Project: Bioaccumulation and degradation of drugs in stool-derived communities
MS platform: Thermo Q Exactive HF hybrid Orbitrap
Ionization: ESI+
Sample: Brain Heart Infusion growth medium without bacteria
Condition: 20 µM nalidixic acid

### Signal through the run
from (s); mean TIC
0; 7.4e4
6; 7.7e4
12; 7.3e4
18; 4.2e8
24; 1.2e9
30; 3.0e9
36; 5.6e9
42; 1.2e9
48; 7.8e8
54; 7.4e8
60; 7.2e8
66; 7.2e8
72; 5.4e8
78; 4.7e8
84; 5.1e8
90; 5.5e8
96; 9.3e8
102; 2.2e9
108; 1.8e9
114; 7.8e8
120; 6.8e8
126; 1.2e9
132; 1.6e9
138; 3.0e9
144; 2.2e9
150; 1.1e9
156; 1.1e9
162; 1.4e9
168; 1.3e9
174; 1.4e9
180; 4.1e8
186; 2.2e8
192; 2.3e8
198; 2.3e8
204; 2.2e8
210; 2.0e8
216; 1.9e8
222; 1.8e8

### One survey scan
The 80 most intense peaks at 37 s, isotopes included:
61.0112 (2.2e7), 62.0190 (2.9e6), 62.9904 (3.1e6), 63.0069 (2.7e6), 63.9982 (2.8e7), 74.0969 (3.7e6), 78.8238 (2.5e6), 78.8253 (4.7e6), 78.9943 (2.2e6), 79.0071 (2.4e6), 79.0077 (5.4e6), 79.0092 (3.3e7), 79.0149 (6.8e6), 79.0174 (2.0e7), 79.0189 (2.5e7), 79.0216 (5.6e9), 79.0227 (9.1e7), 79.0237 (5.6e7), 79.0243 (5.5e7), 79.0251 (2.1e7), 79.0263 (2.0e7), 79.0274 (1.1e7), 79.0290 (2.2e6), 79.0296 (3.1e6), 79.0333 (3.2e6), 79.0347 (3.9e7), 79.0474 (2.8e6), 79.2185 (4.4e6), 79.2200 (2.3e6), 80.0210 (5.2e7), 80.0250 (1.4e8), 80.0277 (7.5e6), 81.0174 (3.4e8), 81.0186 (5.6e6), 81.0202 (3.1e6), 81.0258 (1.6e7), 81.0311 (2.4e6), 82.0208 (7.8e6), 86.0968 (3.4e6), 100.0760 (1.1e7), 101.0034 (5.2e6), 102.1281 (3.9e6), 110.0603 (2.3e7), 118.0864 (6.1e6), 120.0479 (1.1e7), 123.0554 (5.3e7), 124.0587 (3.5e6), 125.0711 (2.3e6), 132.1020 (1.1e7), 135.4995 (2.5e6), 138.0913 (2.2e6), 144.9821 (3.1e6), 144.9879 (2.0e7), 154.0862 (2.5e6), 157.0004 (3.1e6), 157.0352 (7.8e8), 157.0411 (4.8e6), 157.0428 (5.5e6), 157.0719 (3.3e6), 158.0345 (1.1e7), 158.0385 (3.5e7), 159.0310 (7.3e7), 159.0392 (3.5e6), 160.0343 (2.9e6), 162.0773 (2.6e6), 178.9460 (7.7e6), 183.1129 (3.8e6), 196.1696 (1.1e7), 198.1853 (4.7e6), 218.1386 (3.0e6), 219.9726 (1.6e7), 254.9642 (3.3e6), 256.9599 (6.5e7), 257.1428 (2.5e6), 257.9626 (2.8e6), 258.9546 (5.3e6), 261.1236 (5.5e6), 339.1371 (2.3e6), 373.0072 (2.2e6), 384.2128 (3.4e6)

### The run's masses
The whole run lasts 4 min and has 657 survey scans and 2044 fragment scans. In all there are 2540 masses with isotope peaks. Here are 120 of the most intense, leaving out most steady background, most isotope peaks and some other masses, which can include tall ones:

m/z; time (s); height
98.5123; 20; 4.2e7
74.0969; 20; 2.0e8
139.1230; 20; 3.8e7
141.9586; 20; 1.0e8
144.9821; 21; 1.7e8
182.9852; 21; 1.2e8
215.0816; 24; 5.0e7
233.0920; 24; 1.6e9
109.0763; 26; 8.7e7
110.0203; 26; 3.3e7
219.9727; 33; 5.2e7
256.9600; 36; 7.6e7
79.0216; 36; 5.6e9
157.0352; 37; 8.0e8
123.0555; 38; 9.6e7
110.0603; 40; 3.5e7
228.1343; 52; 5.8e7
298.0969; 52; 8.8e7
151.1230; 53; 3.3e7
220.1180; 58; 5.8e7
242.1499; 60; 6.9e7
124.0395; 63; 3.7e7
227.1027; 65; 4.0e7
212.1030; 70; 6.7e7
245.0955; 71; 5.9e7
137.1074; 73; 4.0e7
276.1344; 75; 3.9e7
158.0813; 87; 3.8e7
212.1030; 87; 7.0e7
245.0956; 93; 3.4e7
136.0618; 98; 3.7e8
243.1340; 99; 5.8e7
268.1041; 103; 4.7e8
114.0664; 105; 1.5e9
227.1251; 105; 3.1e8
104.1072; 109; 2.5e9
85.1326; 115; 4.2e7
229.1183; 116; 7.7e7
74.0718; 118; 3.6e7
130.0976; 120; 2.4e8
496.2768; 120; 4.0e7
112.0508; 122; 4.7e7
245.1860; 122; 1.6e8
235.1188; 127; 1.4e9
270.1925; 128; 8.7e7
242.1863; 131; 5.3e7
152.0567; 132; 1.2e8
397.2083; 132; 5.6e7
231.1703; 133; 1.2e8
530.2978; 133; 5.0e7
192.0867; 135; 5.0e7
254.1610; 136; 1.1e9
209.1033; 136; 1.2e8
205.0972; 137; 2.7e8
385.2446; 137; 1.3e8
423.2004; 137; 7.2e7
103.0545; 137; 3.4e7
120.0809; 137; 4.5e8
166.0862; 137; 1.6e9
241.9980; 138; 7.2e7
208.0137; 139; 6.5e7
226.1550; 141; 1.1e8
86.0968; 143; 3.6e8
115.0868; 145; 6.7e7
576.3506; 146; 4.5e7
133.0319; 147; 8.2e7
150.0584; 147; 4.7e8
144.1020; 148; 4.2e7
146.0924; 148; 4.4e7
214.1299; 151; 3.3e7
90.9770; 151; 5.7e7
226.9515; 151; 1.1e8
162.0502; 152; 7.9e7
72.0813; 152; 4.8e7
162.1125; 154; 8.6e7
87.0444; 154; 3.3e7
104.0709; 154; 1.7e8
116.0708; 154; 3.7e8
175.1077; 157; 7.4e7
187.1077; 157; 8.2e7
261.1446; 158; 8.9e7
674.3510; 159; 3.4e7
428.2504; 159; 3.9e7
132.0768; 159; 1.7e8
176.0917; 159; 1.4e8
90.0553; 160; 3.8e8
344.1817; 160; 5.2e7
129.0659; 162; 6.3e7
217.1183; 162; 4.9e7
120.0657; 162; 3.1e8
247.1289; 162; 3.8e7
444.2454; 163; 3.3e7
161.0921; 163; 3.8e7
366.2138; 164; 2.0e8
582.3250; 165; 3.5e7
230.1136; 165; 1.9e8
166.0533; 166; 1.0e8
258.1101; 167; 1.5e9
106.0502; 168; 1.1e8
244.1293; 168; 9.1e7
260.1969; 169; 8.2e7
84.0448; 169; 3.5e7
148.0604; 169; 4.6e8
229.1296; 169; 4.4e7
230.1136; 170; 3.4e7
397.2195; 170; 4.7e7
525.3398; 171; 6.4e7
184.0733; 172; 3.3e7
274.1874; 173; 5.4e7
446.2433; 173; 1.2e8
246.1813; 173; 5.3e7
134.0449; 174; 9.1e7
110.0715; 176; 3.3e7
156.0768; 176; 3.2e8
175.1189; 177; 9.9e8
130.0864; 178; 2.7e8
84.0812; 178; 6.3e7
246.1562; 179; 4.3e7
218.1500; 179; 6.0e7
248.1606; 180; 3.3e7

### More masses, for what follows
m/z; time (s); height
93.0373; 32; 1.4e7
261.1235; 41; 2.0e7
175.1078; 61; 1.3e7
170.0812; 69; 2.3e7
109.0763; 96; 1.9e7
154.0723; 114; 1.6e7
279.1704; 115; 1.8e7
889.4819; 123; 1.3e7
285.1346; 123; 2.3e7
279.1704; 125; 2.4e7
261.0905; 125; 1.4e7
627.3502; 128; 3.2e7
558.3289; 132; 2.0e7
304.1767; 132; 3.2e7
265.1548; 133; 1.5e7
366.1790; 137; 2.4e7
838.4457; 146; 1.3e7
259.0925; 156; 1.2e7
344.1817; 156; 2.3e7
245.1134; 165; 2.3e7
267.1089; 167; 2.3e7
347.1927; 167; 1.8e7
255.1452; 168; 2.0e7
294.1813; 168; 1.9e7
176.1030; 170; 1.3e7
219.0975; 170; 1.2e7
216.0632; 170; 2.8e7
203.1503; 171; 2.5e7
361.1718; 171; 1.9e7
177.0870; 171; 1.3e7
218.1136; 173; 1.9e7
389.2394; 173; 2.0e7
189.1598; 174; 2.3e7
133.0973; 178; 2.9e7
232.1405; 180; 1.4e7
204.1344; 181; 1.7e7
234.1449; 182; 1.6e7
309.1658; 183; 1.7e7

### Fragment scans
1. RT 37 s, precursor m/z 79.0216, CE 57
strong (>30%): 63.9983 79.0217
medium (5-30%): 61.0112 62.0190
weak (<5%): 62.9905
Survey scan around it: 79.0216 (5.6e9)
C2H6OS, seen as [M+H]+; assigned to Dimethyl sulfoxide, C[S+](C)[O-]. (p = 0.90).
Chance of each structure for C2H6OS [M+H]+:
  Dimethyl sulfoxide, C[S+](C)[O-], p=90%
  none of these, p=10%
Fragment ions:
  61.0112 C2H5S+ loss of H2O
  79.0217 C2H7OS+ (precursor)

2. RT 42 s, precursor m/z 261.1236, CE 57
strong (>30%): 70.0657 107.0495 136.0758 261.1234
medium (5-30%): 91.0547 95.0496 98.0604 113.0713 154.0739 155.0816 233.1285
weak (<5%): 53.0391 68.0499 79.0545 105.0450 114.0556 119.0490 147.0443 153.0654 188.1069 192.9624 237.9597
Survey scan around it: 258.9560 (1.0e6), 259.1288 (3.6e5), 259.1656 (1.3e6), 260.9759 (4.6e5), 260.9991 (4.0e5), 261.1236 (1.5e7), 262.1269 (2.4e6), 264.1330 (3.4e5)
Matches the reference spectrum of cyclo(tyrosyl-prolyl). Formula C14H16N2O3, ion [M+H]+, structure O=C1C(Cc2ccc(O)cc2)N=C(O)C2CCCN12.
Fragment ions:
  70.0657 C4H8N+ pyrrolinium (proline/pyrrolidine immonium)
  79.0545 C6H7+
  91.0547 C7H7+ benzyl/tropylium
  95.0496 C6H7O+ from *c1ccc(O)cc1
  98.0604 C5H8NO+
  105.0450 C6H5N2+
  107.0495 C7H7O+ hydroxybenzyl
  113.0713 C5H9N2O+
  114.0556 C5H8NO2+
  119.0490 C8H7O+
  136.0758 C8H10NO+ tyrosine immonium
  147.0443 C9H7O2+
  153.0654 C7H9N2O2+ from *C1N=C(O)C2CCCN2C1=O
  154.0739 C7H10N2O2+•
  155.0816 C7H11N2O2+ from *C1N=C(O)C2CCCN2C1=O
  188.1069 C12H14NO+ loss of C2H3NO2
  233.1285 C13H17N2O2+ loss of CO
  261.1234 C14H17N2O3+ (precursor)

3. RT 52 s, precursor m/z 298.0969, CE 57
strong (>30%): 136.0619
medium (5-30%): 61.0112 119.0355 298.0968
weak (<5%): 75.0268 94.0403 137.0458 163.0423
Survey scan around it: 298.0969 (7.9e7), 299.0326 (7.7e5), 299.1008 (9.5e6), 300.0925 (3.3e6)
5'-methylthioadenosine, C11H15N5O3S, [M+H]+, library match (level 2). SMILES CSCC1OC(n2cnc3c(N)ncnc32)C(O)C1O.
Fragment ions:
  61.0112 C2H5S+
  75.0268 C3H7S+
  94.0403 C4H4N3+
  119.0355 C5H3N4+
  136.0619 C5H6N5+ protonated adenine
  137.0458 C5H5N4O+
  298.0968 C11H16N5O3S+ (precursor)

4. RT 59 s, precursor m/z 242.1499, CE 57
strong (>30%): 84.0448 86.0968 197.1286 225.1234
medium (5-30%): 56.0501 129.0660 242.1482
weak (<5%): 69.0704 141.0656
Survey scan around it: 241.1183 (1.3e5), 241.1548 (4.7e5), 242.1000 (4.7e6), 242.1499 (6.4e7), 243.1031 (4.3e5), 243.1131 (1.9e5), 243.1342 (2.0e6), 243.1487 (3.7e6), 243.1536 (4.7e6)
[M+H]+ of C11H19N3O3; a weak lead is CC(C)CC1NC(=O)C(CCC(N)=O)NC1=O or something close to it. (p = 0.64).
Fragment ions:
  56.0501 C3H6N+
  69.0704 C5H9+
  84.0448 C4H6NO+
  86.0968 C5H12N+
  129.0660 C5H9N2O2+
  197.1286 C10H17N2O2+ loss of CH3NO
  225.1234 C11H17N2O3+ loss of NH3
  242.1482 C11H20N3O3+ (precursor)

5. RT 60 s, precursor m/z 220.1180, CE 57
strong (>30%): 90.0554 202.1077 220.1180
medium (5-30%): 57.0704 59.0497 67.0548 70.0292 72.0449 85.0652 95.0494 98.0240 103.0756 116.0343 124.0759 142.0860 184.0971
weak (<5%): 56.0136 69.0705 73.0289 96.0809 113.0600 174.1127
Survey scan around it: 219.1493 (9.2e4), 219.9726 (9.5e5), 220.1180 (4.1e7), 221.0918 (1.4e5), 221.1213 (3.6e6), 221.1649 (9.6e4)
Neutral formula C9H17NO5 ([M+H]+); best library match pantothenic acid, SMILES C(C)(C)(CO)C(O)C(=O)NCCC(=O)O.
Fragment ions:
  57.0704 C4H9+
  59.0497 C3H7O+
  67.0548 C5H7+
  69.0705 C5H9+
  70.0292 C3H4NO+
  72.0449 C3H6NO+
  73.0289 C3H5O2+
  85.0652 C5H9O+
  90.0554 C3H8NO2+
  95.0494 C6H7O+
  96.0809 C6H10N+
  98.0240 C4H4NO2+
  103.0756 C5H11O2+ from *C(O)C(C)(C)CO
  113.0600 C6H9O2+
  116.0343 C4H6NO3+ from *C(=O)NCCC(=O)O
  124.0759 C7H10NO+
  142.0860 C7H12NO2+ loss of C2H6O3
  174.1127 C8H16NO3+ loss of CH2O2
  184.0971 C9H14NO3+ loss of 2 H2O
  202.1077 C9H16NO4+ loss of H2O
  220.1180 C9H18NO5+ (precursor)

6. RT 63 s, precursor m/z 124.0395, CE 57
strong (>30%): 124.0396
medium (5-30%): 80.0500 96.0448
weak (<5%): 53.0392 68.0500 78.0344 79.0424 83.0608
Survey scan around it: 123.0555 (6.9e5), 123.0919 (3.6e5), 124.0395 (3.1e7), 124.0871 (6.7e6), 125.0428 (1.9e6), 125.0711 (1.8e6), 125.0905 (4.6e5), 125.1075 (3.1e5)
Neutral formula C6H5NO2 ([M+H]+); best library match nicotinic acid, SMILES c1cncc(C(=O)O)c1. Ambiguous: Isonicotinic acid (O=C(O)c1ccncc1) fits too.
Fragment ions:
  53.0392 C4H5+ loss of C2HNO2
  68.0500 C4H6N+ loss of C2O2
  78.0344 C5H4N+ loss of CH2O2
  80.0500 C5H6N+ loss of CO2
  96.0448 C5H6NO+ loss of CO
  124.0396 C6H6NO2+ (precursor)

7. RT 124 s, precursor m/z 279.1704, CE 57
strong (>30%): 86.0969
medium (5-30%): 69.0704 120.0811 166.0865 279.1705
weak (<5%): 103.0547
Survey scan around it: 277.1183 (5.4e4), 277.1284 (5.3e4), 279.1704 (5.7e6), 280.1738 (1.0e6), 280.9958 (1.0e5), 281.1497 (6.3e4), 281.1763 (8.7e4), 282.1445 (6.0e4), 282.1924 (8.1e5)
[M+H]+ of C15H22N2O3; a weak lead is H-Leu-Phe-OH, CC(C)CC(N)C(=O)NC(Cc1ccccc1)C(=O)O or something close to it. (p = 0.52).
Fragment ions:
  69.0704 C5H9+
  86.0969 C5H12N+
  120.0811 C8H10N+
  166.0865 C9H12NO2+
  279.1705 C15H23N2O3+ (precursor)

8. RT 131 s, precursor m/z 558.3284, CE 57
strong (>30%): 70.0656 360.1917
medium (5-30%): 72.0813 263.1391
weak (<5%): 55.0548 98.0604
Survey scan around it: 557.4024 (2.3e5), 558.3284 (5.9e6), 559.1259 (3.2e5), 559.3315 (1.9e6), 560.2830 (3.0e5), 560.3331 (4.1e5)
[M+H]+ of C29H43N5O6; probably CC(C)C(N)C(=O)NC(C(=O)N1CCCC1C(=O)N1CCCC1C(=O)NC(Cc1ccccc1)C(=O)O)C(C)C or a near isomer. (p = 0.77).
Fragment ions:
  70.0656 C4H8N+
  72.0813 C4H10N+
  98.0604 C5H8NO+
  263.1391 C14H19N2O3+
  360.1917 C19H26N3O4+

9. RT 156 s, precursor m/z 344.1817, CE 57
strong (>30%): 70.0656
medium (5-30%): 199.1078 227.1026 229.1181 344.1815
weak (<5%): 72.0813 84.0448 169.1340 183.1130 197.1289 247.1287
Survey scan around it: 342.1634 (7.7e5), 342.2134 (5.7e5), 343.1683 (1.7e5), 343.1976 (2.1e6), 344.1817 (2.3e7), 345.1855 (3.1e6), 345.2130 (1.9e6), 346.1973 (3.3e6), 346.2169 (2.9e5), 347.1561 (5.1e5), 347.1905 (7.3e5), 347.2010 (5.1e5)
[M+H]+ of C15H25N3O6; probably Pro-Glu-Val, CC(C)C(NC(=O)C(CCC(=O)O)NC(=O)C1CCCN1)C(=O)O or a near isomer. (p = 0.77).
Fragment ions:
  70.0656 C4H8N+
  72.0813 C4H10N+
  199.1078 C9H15N2O3+
  227.1026 C10H15N2O4+
  229.1181 C10H17N2O4+
  247.1287 C10H19N2O5+ loss of C5H7NO
  344.1815 C15H26N3O6+ (precursor)

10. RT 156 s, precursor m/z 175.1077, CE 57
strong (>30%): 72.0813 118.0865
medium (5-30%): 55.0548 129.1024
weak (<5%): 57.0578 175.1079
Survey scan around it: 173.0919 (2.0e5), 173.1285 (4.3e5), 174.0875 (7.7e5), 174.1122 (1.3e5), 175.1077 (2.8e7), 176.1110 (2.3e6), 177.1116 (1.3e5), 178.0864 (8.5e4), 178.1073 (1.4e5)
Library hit: Gly-Val; C7H14N2O3; [M+H]+; CC(C)C(N=C(O)CN)C(=O)O.
Fragment ions:
  55.0548 C4H7+
  72.0813 C4H10N+ valine immonium
  118.0865 C5H12NO2+ loss of C2H3NO
  129.1024 C6H13N2O+ loss of CH2O2
  175.1079 C7H15N2O3+ (precursor)

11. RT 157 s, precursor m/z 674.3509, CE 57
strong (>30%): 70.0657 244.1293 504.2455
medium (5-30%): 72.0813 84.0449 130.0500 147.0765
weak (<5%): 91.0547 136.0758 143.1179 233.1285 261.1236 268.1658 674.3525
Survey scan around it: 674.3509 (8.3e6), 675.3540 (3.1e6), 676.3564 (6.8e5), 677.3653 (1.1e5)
[M+H]+ of C32H47N7O9; a weak lead is CC(N)C(=O)NC(C(=O)N1CCCC1C(=O)NC(Cc1ccc(O)cc1)C(=O)N1CCCC1C(=O)NC(CCC(N)=O)C(=O)O)C(C)C or something close to it. (p = 0.55).
Fragment ions:
  70.0657 C4H8N+
  72.0813 C4H10N+
  84.0449 C4H6NO+
  130.0500 C5H8NO3+
  147.0765 C5H11N2O3+
  233.1285 C13H17N2O2+
  244.1293 C10H18N3O4+
  504.2455 C24H34N5O7+
  674.3525 C32H48N7O9+ (precursor)

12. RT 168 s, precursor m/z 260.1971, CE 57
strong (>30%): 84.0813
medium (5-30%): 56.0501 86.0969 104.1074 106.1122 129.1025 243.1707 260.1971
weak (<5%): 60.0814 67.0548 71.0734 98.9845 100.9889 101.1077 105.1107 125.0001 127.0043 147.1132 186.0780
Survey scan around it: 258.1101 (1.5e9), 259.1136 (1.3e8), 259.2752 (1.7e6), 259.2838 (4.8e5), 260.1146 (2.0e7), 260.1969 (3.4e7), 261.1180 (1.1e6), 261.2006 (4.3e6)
Level 3: C12H25N3O3 | [M+H]+ | H-Lys-Leu-OH or isomer | CC(C)CC(NC(=O)C(N)CCCCN)C(=O)O.
Fragment ions:
  56.0501 C3H6N+
  67.0548 C5H7+
  84.0813 C5H10N+
  86.0969 C5H12N+
  101.1077 C5H13N2+
  129.1025 C6H13N2O+
  147.1132 C6H15N2O2+
  243.1707 C12H23N2O3+ loss of NH3
  260.1971 C12H26N3O3+ (precursor)

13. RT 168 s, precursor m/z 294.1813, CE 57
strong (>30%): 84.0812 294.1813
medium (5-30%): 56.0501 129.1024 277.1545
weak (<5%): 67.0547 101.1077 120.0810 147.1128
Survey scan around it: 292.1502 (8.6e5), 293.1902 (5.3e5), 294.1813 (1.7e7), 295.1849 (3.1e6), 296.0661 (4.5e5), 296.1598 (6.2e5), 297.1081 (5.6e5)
[M+H]+ of C15H23N3O3; a weak lead is Lysylphenylalanine, NCCCCC(N)C(=O)NC(Cc1ccccc1)C(=O)O or something close to it. (p = 0.59).
Fragment ions:
  56.0501 C3H6N+
  84.0812 C5H10N+
  129.1024 C6H13N2O+
  277.1545 C15H21N2O3+ loss of NH3
  294.1813 C15H24N3O3+ (precursor)

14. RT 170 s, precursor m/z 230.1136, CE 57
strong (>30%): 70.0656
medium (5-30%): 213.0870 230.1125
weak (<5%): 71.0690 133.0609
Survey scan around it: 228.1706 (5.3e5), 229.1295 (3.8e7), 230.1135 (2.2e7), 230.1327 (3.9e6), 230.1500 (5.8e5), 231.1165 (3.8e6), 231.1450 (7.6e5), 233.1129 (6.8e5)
[M+H]+ of C9H15N3O4; a weak lead is prolylasparagine, NC(=O)CC(NC(=O)C1CCCN1)C(=O)O or something close to it. (p = 0.69).
Fragment ions:
  70.0656 C4H8N+
  213.0870 C9H13N2O4+ loss of NH3
  230.1125 C9H16N3O4+ (precursor)

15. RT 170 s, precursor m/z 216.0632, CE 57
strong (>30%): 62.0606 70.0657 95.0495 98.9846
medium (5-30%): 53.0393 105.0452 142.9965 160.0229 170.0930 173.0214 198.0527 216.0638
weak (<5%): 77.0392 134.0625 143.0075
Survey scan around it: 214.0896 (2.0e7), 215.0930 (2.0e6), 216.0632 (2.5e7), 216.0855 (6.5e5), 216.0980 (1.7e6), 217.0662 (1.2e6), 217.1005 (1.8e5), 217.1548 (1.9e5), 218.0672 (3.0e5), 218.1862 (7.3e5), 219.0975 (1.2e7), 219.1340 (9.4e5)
[M+H]+ of C5H14NO6P, probably glycerol-3-phosphoethanolamine, NCCOP(=O)(O)OCC(O)CO. (p = 0.87).
Chance of each structure for C5H14NO6P [M+H]+:
  glycerol-3-phosphoethanolamine, NCCOP(=O)(O)OCC(O)CO, p=87%
  none of these, p=13%
Fragment ions:
  53.0393 C4H5+
  62.0606 C2H8NO+
  70.0657 C4H8N+
  98.9846 H4O4P+
  173.0214 C3H10O6P+ loss of C2H5N
  198.0527 C5H13NO5P+ loss of H2O
  216.0638 C5H15NO6P+ (precursor)

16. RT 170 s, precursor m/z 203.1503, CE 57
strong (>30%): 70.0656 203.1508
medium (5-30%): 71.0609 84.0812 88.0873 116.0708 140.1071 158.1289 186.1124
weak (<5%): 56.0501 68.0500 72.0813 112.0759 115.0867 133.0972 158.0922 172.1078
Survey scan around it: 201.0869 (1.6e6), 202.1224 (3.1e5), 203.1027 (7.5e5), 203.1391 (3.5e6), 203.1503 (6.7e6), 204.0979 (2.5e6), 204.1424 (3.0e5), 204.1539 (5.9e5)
C8H18N4O2, [M+H]+: Symmetric dimethylarginine or an isomer (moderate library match). CN=C(NC)NCCCC(N)C(=O)O Ambiguous: N,N-dimethylarginine (CN(C)C(=N)NCCCC(N)C(=O)O) fits too.
Fragment ions:
  70.0656 C4H8N+
  71.0609 C3H7N2+
  72.0813 C4H10N+
  88.0873 C3H10N3+
  115.0867 C5H11N2O+ loss of C3H8N2O
  116.0708 C5H10NO2+ loss of C3H9N3
  133.0972 C5H13N2O2+ loss of C3H6N2
  158.1289 C7H16N3O+ loss of CH3NO
  172.1078 C7H14N3O2+ loss of CH5N
  203.1508 C8H19N4O2+ (precursor)

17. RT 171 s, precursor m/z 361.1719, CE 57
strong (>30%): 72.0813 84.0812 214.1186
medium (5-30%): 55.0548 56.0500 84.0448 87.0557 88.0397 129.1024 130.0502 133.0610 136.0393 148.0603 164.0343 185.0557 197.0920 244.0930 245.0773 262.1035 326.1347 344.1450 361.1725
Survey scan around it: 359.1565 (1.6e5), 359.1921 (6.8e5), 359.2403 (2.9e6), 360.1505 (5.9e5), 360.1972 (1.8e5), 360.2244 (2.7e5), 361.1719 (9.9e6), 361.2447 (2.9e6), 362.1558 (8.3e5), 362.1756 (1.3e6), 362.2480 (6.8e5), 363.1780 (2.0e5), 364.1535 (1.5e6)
[M+H]+ of C14H24N4O7; a weak lead is Val-Asn-Glu, CC(C)C(N)C(=O)NC(CC(N)=O)C(=O)NC(CCC(=O)O)C(=O)O or something close to it. (p = 0.59).
Fragment ions:
  55.0548 C4H7+
  56.0500 C3H6N+
  72.0813 C4H10N+
  84.0448 C4H6NO+
  84.0812 C5H10N+
  87.0557 C3H7N2O+
  88.0397 C3H6NO2+
  129.1024 C6H13N2O+
  130.0502 C5H8NO3+
  133.0610 C4H9N2O3+
  136.0393 C7H6NO2+
  148.0603 C5H10NO4+
  164.0343 C8H6NO3+
  185.0557 C7H9N2O4+
  197.0920 C9H13N2O3+
  214.1186 C9H16N3O3+
  244.0930 C9H14N3O5+
  245.0773 C9H13N2O6+
  262.1035 C9H16N3O6+ loss of C5H9NO
  326.1347 C14H20N3O6+ loss of H2O + NH3
  361.1725 C14H25N4O7+ (precursor)

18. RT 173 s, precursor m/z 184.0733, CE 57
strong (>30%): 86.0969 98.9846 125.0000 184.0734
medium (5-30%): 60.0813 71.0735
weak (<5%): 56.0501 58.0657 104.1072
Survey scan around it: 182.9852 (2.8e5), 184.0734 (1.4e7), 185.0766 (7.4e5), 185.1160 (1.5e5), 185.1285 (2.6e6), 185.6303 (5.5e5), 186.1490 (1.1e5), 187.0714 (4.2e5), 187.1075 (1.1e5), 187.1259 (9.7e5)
Phosphocholine, C5H15NO4P, [M]+, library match (level 2). SMILES C[N+](C)(C)CCOP(=O)(O)O.
Fragment ions:
  56.0501 C3H6N+
  58.0657 C3H8N+ dimethyliminium
  60.0813 C3H10N+ protonated trimethylamine
  86.0969 C5H12N+ loss of H3PO4
  98.9846 H4O4P+ loss of C5H11N
  104.1072 C5H14NO+ choline
  125.0000 C2H6O4P+ loss of C3H9N
  184.0734 C5H15NO4P+ (precursor)

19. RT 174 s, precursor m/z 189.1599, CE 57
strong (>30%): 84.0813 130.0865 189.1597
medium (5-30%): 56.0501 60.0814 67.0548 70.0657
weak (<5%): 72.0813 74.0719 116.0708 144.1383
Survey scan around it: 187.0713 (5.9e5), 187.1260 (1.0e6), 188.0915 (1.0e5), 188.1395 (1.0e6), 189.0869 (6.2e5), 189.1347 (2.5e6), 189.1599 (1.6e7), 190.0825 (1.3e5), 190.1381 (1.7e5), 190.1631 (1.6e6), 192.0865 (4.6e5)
Level 2: Nepsilon,nepsilon,nepsilon-trimethyllysine | C9H20N2O2 | [M+H]+ | C[N+](C)(C)CCCCC(N)C(=O)[O-].
Fragment ions:
  56.0501 C3H6N+
  60.0814 C3H10N+ protonated trimethylamine
  67.0548 C5H7+
  84.0813 C5H10N+
  130.0865 C6H12NO2+ loss of C3H9N
  144.1383 C8H18NO+ loss of CH3NO
  189.1597 C9H21N2O2+ (precursor)

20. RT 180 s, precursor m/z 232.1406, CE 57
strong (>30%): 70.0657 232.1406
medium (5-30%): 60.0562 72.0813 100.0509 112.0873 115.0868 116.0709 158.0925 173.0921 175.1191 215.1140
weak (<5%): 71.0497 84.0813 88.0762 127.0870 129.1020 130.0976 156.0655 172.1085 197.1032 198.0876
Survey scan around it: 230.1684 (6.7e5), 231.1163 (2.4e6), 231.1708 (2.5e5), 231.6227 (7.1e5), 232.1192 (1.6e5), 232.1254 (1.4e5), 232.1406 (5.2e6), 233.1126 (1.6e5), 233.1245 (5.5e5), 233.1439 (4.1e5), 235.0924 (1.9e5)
[M+H]+ of C8H17N5O3; a weak lead is Gly-Arg, N=C(N)NCCCC(NC(=O)CN)C(=O)O or something close to it. (p = 0.66).
Fragment ions:
  70.0657 C4H8N+
  71.0497 C4H7O+
  72.0813 C4H10N+
  100.0509 C3H6N3O+
  112.0873 C5H10N3+
  115.0868 C5H11N2O+
  116.0709 C5H10NO2+
  158.0925 C6H12N3O2+ loss of C2H6N2O
  172.1085 C7H14N3O2+ loss of CH4N2O
  173.0921 C7H13N2O3+ loss of CH5N3
  175.1191 C6H15N4O2+ loss of C2H3NO
  215.1140 C8H15N4O3+ loss of NH3
  232.1406 C8H18N5O3+ (precursor)

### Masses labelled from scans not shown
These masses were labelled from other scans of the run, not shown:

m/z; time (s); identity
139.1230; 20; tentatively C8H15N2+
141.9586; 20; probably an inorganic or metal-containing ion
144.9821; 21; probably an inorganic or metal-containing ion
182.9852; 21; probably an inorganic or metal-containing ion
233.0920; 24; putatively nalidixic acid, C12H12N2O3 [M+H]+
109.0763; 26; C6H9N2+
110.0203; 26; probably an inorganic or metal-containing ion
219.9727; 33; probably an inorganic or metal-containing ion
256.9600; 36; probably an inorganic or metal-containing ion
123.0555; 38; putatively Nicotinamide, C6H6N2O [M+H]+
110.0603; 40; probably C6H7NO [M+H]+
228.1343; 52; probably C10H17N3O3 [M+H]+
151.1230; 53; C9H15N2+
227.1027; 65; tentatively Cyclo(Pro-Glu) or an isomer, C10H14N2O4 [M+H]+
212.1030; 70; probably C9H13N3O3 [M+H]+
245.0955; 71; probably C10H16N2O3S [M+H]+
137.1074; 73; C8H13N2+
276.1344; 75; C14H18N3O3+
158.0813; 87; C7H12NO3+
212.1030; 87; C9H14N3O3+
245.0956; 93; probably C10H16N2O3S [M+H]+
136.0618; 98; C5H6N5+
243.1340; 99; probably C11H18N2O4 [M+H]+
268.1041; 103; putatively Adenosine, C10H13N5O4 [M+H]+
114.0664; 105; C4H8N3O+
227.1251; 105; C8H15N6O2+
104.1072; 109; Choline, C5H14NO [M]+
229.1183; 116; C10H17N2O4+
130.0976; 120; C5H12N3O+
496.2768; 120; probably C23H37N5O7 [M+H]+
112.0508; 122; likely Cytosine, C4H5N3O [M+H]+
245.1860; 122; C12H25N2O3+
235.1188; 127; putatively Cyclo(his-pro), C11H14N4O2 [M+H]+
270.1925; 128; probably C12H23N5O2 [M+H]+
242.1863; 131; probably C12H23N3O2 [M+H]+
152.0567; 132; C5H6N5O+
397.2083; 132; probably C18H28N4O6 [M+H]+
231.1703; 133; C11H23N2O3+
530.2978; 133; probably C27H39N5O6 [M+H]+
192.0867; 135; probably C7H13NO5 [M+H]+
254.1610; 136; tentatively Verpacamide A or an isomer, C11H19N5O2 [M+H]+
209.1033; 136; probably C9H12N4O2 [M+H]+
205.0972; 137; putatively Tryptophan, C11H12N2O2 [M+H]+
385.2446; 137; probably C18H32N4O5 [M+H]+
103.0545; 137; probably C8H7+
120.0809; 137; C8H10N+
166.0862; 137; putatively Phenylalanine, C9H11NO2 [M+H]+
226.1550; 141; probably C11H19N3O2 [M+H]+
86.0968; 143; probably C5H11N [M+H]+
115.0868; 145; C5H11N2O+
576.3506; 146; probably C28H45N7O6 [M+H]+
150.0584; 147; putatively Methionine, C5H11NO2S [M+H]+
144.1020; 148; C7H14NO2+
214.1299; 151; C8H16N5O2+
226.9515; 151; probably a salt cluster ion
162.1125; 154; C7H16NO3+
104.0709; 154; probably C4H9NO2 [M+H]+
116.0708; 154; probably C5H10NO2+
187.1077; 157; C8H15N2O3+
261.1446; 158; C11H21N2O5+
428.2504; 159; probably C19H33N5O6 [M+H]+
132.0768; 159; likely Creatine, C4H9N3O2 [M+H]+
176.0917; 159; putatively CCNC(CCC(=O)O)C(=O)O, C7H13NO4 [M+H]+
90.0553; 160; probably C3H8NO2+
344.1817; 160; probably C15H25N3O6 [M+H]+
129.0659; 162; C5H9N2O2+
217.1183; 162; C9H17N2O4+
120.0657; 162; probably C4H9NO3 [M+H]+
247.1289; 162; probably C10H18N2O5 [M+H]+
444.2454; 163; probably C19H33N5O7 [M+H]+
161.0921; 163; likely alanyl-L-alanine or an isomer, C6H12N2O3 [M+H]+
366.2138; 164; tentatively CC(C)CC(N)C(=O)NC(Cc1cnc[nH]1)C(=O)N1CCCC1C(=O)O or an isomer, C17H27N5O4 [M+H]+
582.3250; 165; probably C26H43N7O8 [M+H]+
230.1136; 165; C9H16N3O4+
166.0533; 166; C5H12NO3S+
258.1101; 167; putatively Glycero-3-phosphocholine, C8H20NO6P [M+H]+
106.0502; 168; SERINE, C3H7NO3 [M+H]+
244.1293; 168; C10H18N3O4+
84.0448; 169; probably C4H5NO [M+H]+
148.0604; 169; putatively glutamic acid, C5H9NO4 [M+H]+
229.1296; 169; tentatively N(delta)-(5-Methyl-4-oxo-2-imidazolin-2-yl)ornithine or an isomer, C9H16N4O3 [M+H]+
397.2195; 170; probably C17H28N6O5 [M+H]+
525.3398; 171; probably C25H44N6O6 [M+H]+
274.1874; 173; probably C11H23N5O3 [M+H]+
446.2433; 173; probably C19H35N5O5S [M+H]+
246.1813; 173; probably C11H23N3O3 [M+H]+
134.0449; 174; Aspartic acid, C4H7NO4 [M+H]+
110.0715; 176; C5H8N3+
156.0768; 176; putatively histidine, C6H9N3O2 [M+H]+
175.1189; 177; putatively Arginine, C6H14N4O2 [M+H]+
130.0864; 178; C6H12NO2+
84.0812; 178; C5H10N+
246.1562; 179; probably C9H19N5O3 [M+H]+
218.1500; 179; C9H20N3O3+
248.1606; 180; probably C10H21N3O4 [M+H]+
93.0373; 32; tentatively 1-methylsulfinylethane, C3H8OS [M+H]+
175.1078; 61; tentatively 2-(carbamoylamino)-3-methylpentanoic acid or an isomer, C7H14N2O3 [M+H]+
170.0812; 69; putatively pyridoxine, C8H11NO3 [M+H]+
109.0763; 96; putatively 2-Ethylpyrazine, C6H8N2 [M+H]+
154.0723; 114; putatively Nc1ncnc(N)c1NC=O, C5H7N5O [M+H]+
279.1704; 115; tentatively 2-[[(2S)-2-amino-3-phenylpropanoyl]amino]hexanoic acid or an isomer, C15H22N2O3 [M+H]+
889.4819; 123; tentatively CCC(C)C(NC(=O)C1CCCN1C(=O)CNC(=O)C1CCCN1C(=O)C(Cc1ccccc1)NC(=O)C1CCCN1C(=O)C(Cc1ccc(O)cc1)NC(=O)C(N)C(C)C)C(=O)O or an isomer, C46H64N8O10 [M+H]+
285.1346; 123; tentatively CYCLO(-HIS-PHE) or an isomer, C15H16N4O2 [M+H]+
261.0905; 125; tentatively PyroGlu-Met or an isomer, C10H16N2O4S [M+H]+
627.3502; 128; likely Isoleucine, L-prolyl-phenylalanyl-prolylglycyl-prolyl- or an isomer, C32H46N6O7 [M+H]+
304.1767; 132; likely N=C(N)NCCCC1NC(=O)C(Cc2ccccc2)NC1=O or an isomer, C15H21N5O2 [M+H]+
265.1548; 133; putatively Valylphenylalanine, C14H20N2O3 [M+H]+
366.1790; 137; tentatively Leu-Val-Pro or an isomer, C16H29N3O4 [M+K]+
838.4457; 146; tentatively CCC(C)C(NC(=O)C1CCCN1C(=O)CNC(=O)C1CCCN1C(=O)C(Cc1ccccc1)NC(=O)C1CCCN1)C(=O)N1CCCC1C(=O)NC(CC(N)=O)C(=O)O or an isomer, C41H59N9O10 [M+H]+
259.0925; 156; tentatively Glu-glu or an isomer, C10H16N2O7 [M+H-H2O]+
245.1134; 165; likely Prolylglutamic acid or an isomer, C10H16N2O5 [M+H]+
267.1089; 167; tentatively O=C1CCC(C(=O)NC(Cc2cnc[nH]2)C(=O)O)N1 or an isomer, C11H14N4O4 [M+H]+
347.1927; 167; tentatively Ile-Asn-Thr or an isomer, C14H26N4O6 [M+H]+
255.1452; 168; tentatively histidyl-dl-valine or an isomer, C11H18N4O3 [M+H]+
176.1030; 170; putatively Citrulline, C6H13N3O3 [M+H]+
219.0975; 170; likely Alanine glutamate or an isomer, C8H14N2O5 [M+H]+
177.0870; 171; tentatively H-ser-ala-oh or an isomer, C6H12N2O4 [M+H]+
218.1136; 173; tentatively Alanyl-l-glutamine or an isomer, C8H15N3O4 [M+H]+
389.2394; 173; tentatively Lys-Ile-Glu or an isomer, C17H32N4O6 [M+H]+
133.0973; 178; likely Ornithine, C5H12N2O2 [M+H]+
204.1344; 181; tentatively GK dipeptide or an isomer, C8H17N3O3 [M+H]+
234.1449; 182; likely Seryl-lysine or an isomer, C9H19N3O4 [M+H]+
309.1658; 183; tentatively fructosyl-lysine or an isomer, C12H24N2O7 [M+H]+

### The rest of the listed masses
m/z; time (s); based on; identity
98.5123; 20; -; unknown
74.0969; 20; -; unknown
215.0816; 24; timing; probably [M+H-H2O]+ of the molecule that gives 233.0920 (putatively nalidixic acid)
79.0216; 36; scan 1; Dimethyl sulfoxide, C2H6OS [M+H]+, usually a lab contaminant
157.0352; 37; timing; probably [2M+H]+ of the molecule that gives 79.0216 (Dimethyl sulfoxide), usually a lab contaminant
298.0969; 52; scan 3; putatively 5'-methylthioadenosine, C11H15N5O3S [M+H]+
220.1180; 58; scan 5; putatively pantothenic acid, C9H17NO5 [M+H]+
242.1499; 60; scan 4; tentatively CC(C)CC1NC(=O)C(CCC(N)=O)NC1=O or an isomer, C11H19N3O3 [M+H]+
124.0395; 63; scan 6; putatively nicotinic acid or an isomer, C6H5NO2 [M+H]+
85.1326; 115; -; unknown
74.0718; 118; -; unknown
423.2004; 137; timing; probably [M+K]+ of the molecule that gives 385.2446 (C18H32N4O5)
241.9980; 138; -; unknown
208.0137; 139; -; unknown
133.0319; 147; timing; probably [M+H-NH3]+ of the molecule that gives 150.0584 (putatively Methionine)
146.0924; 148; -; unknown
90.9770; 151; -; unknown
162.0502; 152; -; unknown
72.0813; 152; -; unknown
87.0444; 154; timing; probably [M+H-NH3]+ of the molecule that gives 104.0709 (C4H9NO2)
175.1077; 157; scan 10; putatively Gly-Val, C7H14N2O3 [M+H]+
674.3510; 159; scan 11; tentatively CC(N)C(=O)NC(C(=O)N1CCCC1C(=O)NC(Cc1ccc(O)cc1)C(=O)N1CCCC1C(=O)NC(CCC(N)=O)C(=O)O)C(C)C or an isomer, C32H47N7O9 [M+H]+
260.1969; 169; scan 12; tentatively H-Lys-Leu-OH or an isomer, C12H25N3O3 [M+H]+
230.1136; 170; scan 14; tentatively prolylasparagine or an isomer, C9H15N3O4 [M+H]+
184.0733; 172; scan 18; putatively Phosphocholine, C5H15NO4P [M]+
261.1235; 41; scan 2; putatively cyclo(tyrosyl-prolyl), C14H16N2O3 [M+H]+
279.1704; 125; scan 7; tentatively H-Leu-Phe-OH or an isomer, C15H22N2O3 [M+H]+
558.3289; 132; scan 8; likely CC(C)C(N)C(=O)NC(C(=O)N1CCCC1C(=O)N1CCCC1C(=O)NC(Cc1ccccc1)C(=O)O)C(C)C or an isomer, C29H43N5O6 [M+H]+
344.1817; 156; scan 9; likely Pro-Glu-Val or an isomer, C15H25N3O6 [M+H]+
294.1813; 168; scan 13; tentatively Lysylphenylalanine or an isomer, C15H23N3O3 [M+H]+
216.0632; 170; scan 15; likely glycerol-3-phosphoethanolamine, C5H14NO6P [M+H]+
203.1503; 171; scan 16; tentatively Symmetric dimethylarginine or an isomer, C8H18N4O2 [M+H]+
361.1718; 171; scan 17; tentatively Val-Asn-Glu or an isomer, C14H24N4O7 [M+H]+
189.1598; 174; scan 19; putatively Nepsilon,nepsilon,nepsilon-trimethyllysine, C9H20N2O2 [M+H]+
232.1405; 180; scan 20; tentatively Gly-Arg or an isomer, C8H17N5O3 [M+H]+

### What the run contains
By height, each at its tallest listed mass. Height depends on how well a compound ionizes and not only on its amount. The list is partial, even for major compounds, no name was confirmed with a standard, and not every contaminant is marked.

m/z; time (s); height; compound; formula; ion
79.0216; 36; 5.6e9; Dimethyl sulfoxide, usually a lab contaminant; C2H6OS; [M+H]+
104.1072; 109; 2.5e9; Choline; C5H14NO; [M]+
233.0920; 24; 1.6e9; putatively nalidixic acid; C12H12N2O3; [M+H]+
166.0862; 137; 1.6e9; putatively Phenylalanine; C9H11NO2; [M+H]+
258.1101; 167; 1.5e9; putatively Glycero-3-phosphocholine; C8H20NO6P; [M+H]+
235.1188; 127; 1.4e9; putatively Cyclo(his-pro); C11H14N4O2; [M+H]+
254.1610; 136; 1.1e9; tentatively Verpacamide A or an isomer; C11H19N5O2; [M+H]+
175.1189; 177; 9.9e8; putatively Arginine; C6H14N4O2; [M+H]+
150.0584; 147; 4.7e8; putatively Methionine; C5H11NO2S; [M+H]+
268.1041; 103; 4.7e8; putatively Adenosine; C10H13N5O4; [M+H]+
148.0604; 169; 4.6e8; putatively glutamic acid; C5H9NO4; [M+H]+
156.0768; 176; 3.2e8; putatively histidine; C6H9N3O2; [M+H]+
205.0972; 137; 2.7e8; putatively Tryptophan; C11H12N2O2; [M+H]+
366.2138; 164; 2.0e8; tentatively CC(C)CC(N)C(=O)NC(Cc1cnc[nH]1)C(=O)N1CCCC1C(=O)O or an isomer; C17H27N5O4; [M+H]+
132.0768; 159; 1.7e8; likely Creatine; C4H9N3O2; [M+H]+
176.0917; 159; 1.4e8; putatively CCNC(CCC(=O)O)C(=O)O; C7H13NO4; [M+H]+
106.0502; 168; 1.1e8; SERINE; C3H7NO3; [M+H]+
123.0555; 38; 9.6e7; putatively Nicotinamide; C6H6N2O; [M+H]+
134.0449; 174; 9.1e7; Aspartic acid; C4H7NO4; [M+H]+
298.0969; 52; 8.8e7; putatively 5'-methylthioadenosine; C11H15N5O3S; [M+H]+
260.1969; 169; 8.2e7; tentatively H-Lys-Leu-OH or an isomer; C12H25N3O3; [M+H]+
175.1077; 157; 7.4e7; putatively Gly-Val; C7H14N2O3; [M+H]+
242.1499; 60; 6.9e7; tentatively CC(C)CC1NC(=O)C(CCC(N)=O)NC1=O or an isomer; C11H19N3O3; [M+H]+
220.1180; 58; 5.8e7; putatively pantothenic acid; C9H17NO5; [M+H]+
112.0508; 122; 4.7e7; likely Cytosine; C4H5N3O; [M+H]+
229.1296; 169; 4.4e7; tentatively N(delta)-(5-Methyl-4-oxo-2-imidazolin-2-yl)ornithine or an isomer; C9H16N4O3; [M+H]+
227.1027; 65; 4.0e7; tentatively Cyclo(Pro-Glu) or an isomer; C10H14N2O4; [M+H]+
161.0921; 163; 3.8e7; likely alanyl-L-alanine or an isomer; C6H12N2O3; [M+H]+
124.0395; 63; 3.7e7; putatively nicotinic acid or an isomer; C6H5NO2; [M+H]+
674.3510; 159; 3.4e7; tentatively CC(N)C(=O)NC(C(=O)N1CCCC1C(=O)NC(Cc1ccc(O)cc1)C(=O)N1CCCC1C(=O)NC(CCC(N)=O)C(=O)O)C(C)C or an isomer; C32H47N7O9; [M+H]+
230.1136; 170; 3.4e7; tentatively prolylasparagine or an isomer; C9H15N3O4; [M+H]+
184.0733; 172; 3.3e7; putatively Phosphocholine; C5H15NO4P; [M]+
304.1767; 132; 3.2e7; likely N=C(N)NCCCC1NC(=O)C(Cc2ccccc2)NC1=O or an isomer; C15H21N5O2; [M+H]+
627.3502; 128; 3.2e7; likely Isoleucine, L-prolyl-phenylalanyl-prolylglycyl-prolyl- or an isomer; C32H46N6O7; [M+H]+
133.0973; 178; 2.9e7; likely Ornithine; C5H12N2O2; [M+H]+
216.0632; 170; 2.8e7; likely glycerol-3-phosphoethanolamine; C5H14NO6P; [M+H]+
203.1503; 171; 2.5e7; tentatively Symmetric dimethylarginine or an isomer; C8H18N4O2; [M+H]+
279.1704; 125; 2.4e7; tentatively H-Leu-Phe-OH or an isomer; C15H22N2O3; [M+H]+
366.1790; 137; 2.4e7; tentatively Leu-Val-Pro or an isomer; C16H29N3O4; [M+K]+
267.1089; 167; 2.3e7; tentatively O=C1CCC(C(=O)NC(Cc2cnc[nH]2)C(=O)O)N1 or an isomer; C11H14N4O4; [M+H]+
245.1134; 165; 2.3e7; likely Prolylglutamic acid or an isomer; C10H16N2O5; [M+H]+
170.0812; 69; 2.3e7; putatively pyridoxine; C8H11NO3; [M+H]+
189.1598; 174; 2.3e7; putatively Nepsilon,nepsilon,nepsilon-trimethyllysine; C9H20N2O2; [M+H]+
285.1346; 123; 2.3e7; tentatively CYCLO(-HIS-PHE) or an isomer; C15H16N4O2; [M+H]+
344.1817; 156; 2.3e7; likely Pro-Glu-Val or an isomer; C15H25N3O6; [M+H]+
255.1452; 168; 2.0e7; tentatively histidyl-dl-valine or an isomer; C11H18N4O3; [M+H]+
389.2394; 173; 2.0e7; tentatively Lys-Ile-Glu or an isomer; C17H32N4O6; [M+H]+
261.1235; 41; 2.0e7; putatively cyclo(tyrosyl-prolyl); C14H16N2O3; [M+H]+
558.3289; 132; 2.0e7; likely CC(C)C(N)C(=O)NC(C(=O)N1CCCC1C(=O)N1CCCC1C(=O)NC(Cc1ccccc1)C(=O)O)C(C)C or an isomer; C29H43N5O6; [M+H]+
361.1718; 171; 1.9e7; tentatively Val-Asn-Glu or an isomer; C14H24N4O7; [M+H]+
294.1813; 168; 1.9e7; tentatively Lysylphenylalanine or an isomer; C15H23N3O3; [M+H]+
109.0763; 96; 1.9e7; putatively 2-Ethylpyrazine; C6H8N2; [M+H]+
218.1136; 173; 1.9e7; tentatively Alanyl-l-glutamine or an isomer; C8H15N3O4; [M+H]+
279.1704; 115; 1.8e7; tentatively 2-[[(2S)-2-amino-3-phenylpropanoyl]amino]hexanoic acid or an isomer; C15H22N2O3; [M+H]+
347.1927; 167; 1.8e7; tentatively Ile-Asn-Thr or an isomer; C14H26N4O6; [M+H]+
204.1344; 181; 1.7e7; tentatively GK dipeptide or an isomer; C8H17N3O3; [M+H]+
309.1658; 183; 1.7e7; tentatively fructosyl-lysine or an isomer; C12H24N2O7; [M+H]+
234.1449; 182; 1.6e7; likely Seryl-lysine or an isomer; C9H19N3O4; [M+H]+
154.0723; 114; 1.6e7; putatively Nc1ncnc(N)c1NC=O; C5H7N5O; [M+H]+
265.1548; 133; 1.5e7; putatively Valylphenylalanine; C14H20N2O3; [M+H]+
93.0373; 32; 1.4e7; tentatively 1-methylsulfinylethane; C3H8OS; [M+H]+
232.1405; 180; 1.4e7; tentatively Gly-Arg or an isomer; C8H17N5O3; [M+H]+
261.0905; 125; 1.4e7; tentatively PyroGlu-Met or an isomer; C10H16N2O4S; [M+H]+
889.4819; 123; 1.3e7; tentatively CCC(C)C(NC(=O)C1CCCN1C(=O)CNC(=O)C1CCCN1C(=O)C(Cc1ccccc1)NC(=O)C1CCCN1C(=O)C(Cc1ccc(O)cc1)NC(=O)C(N)C(C)C)C(=O)O or an isomer; C46H64N8O10; [M+H]+
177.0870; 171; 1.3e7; tentatively H-ser-ala-oh or an isomer; C6H12N2O4; [M+H]+
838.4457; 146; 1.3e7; tentatively CCC(C)C(NC(=O)C1CCCN1C(=O)CNC(=O)C1CCCN1C(=O)C(Cc1ccccc1)NC(=O)C1CCCN1)C(=O)N1CCCC1C(=O)NC(CC(N)=O)C(=O)O or an isomer; C41H59N9O10; [M+H]+
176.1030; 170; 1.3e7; putatively Citrulline; C6H13N3O3; [M+H]+
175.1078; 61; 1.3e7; tentatively 2-(carbamoylamino)-3-methylpentanoic acid or an isomer; C7H14N2O3; [M+H]+
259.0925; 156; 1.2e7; tentatively Glu-glu or an isomer; C10H16N2O7; [M+H-H2O]+
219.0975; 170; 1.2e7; likely Alanine glutamate or an isomer; C8H14N2O5; [M+H]+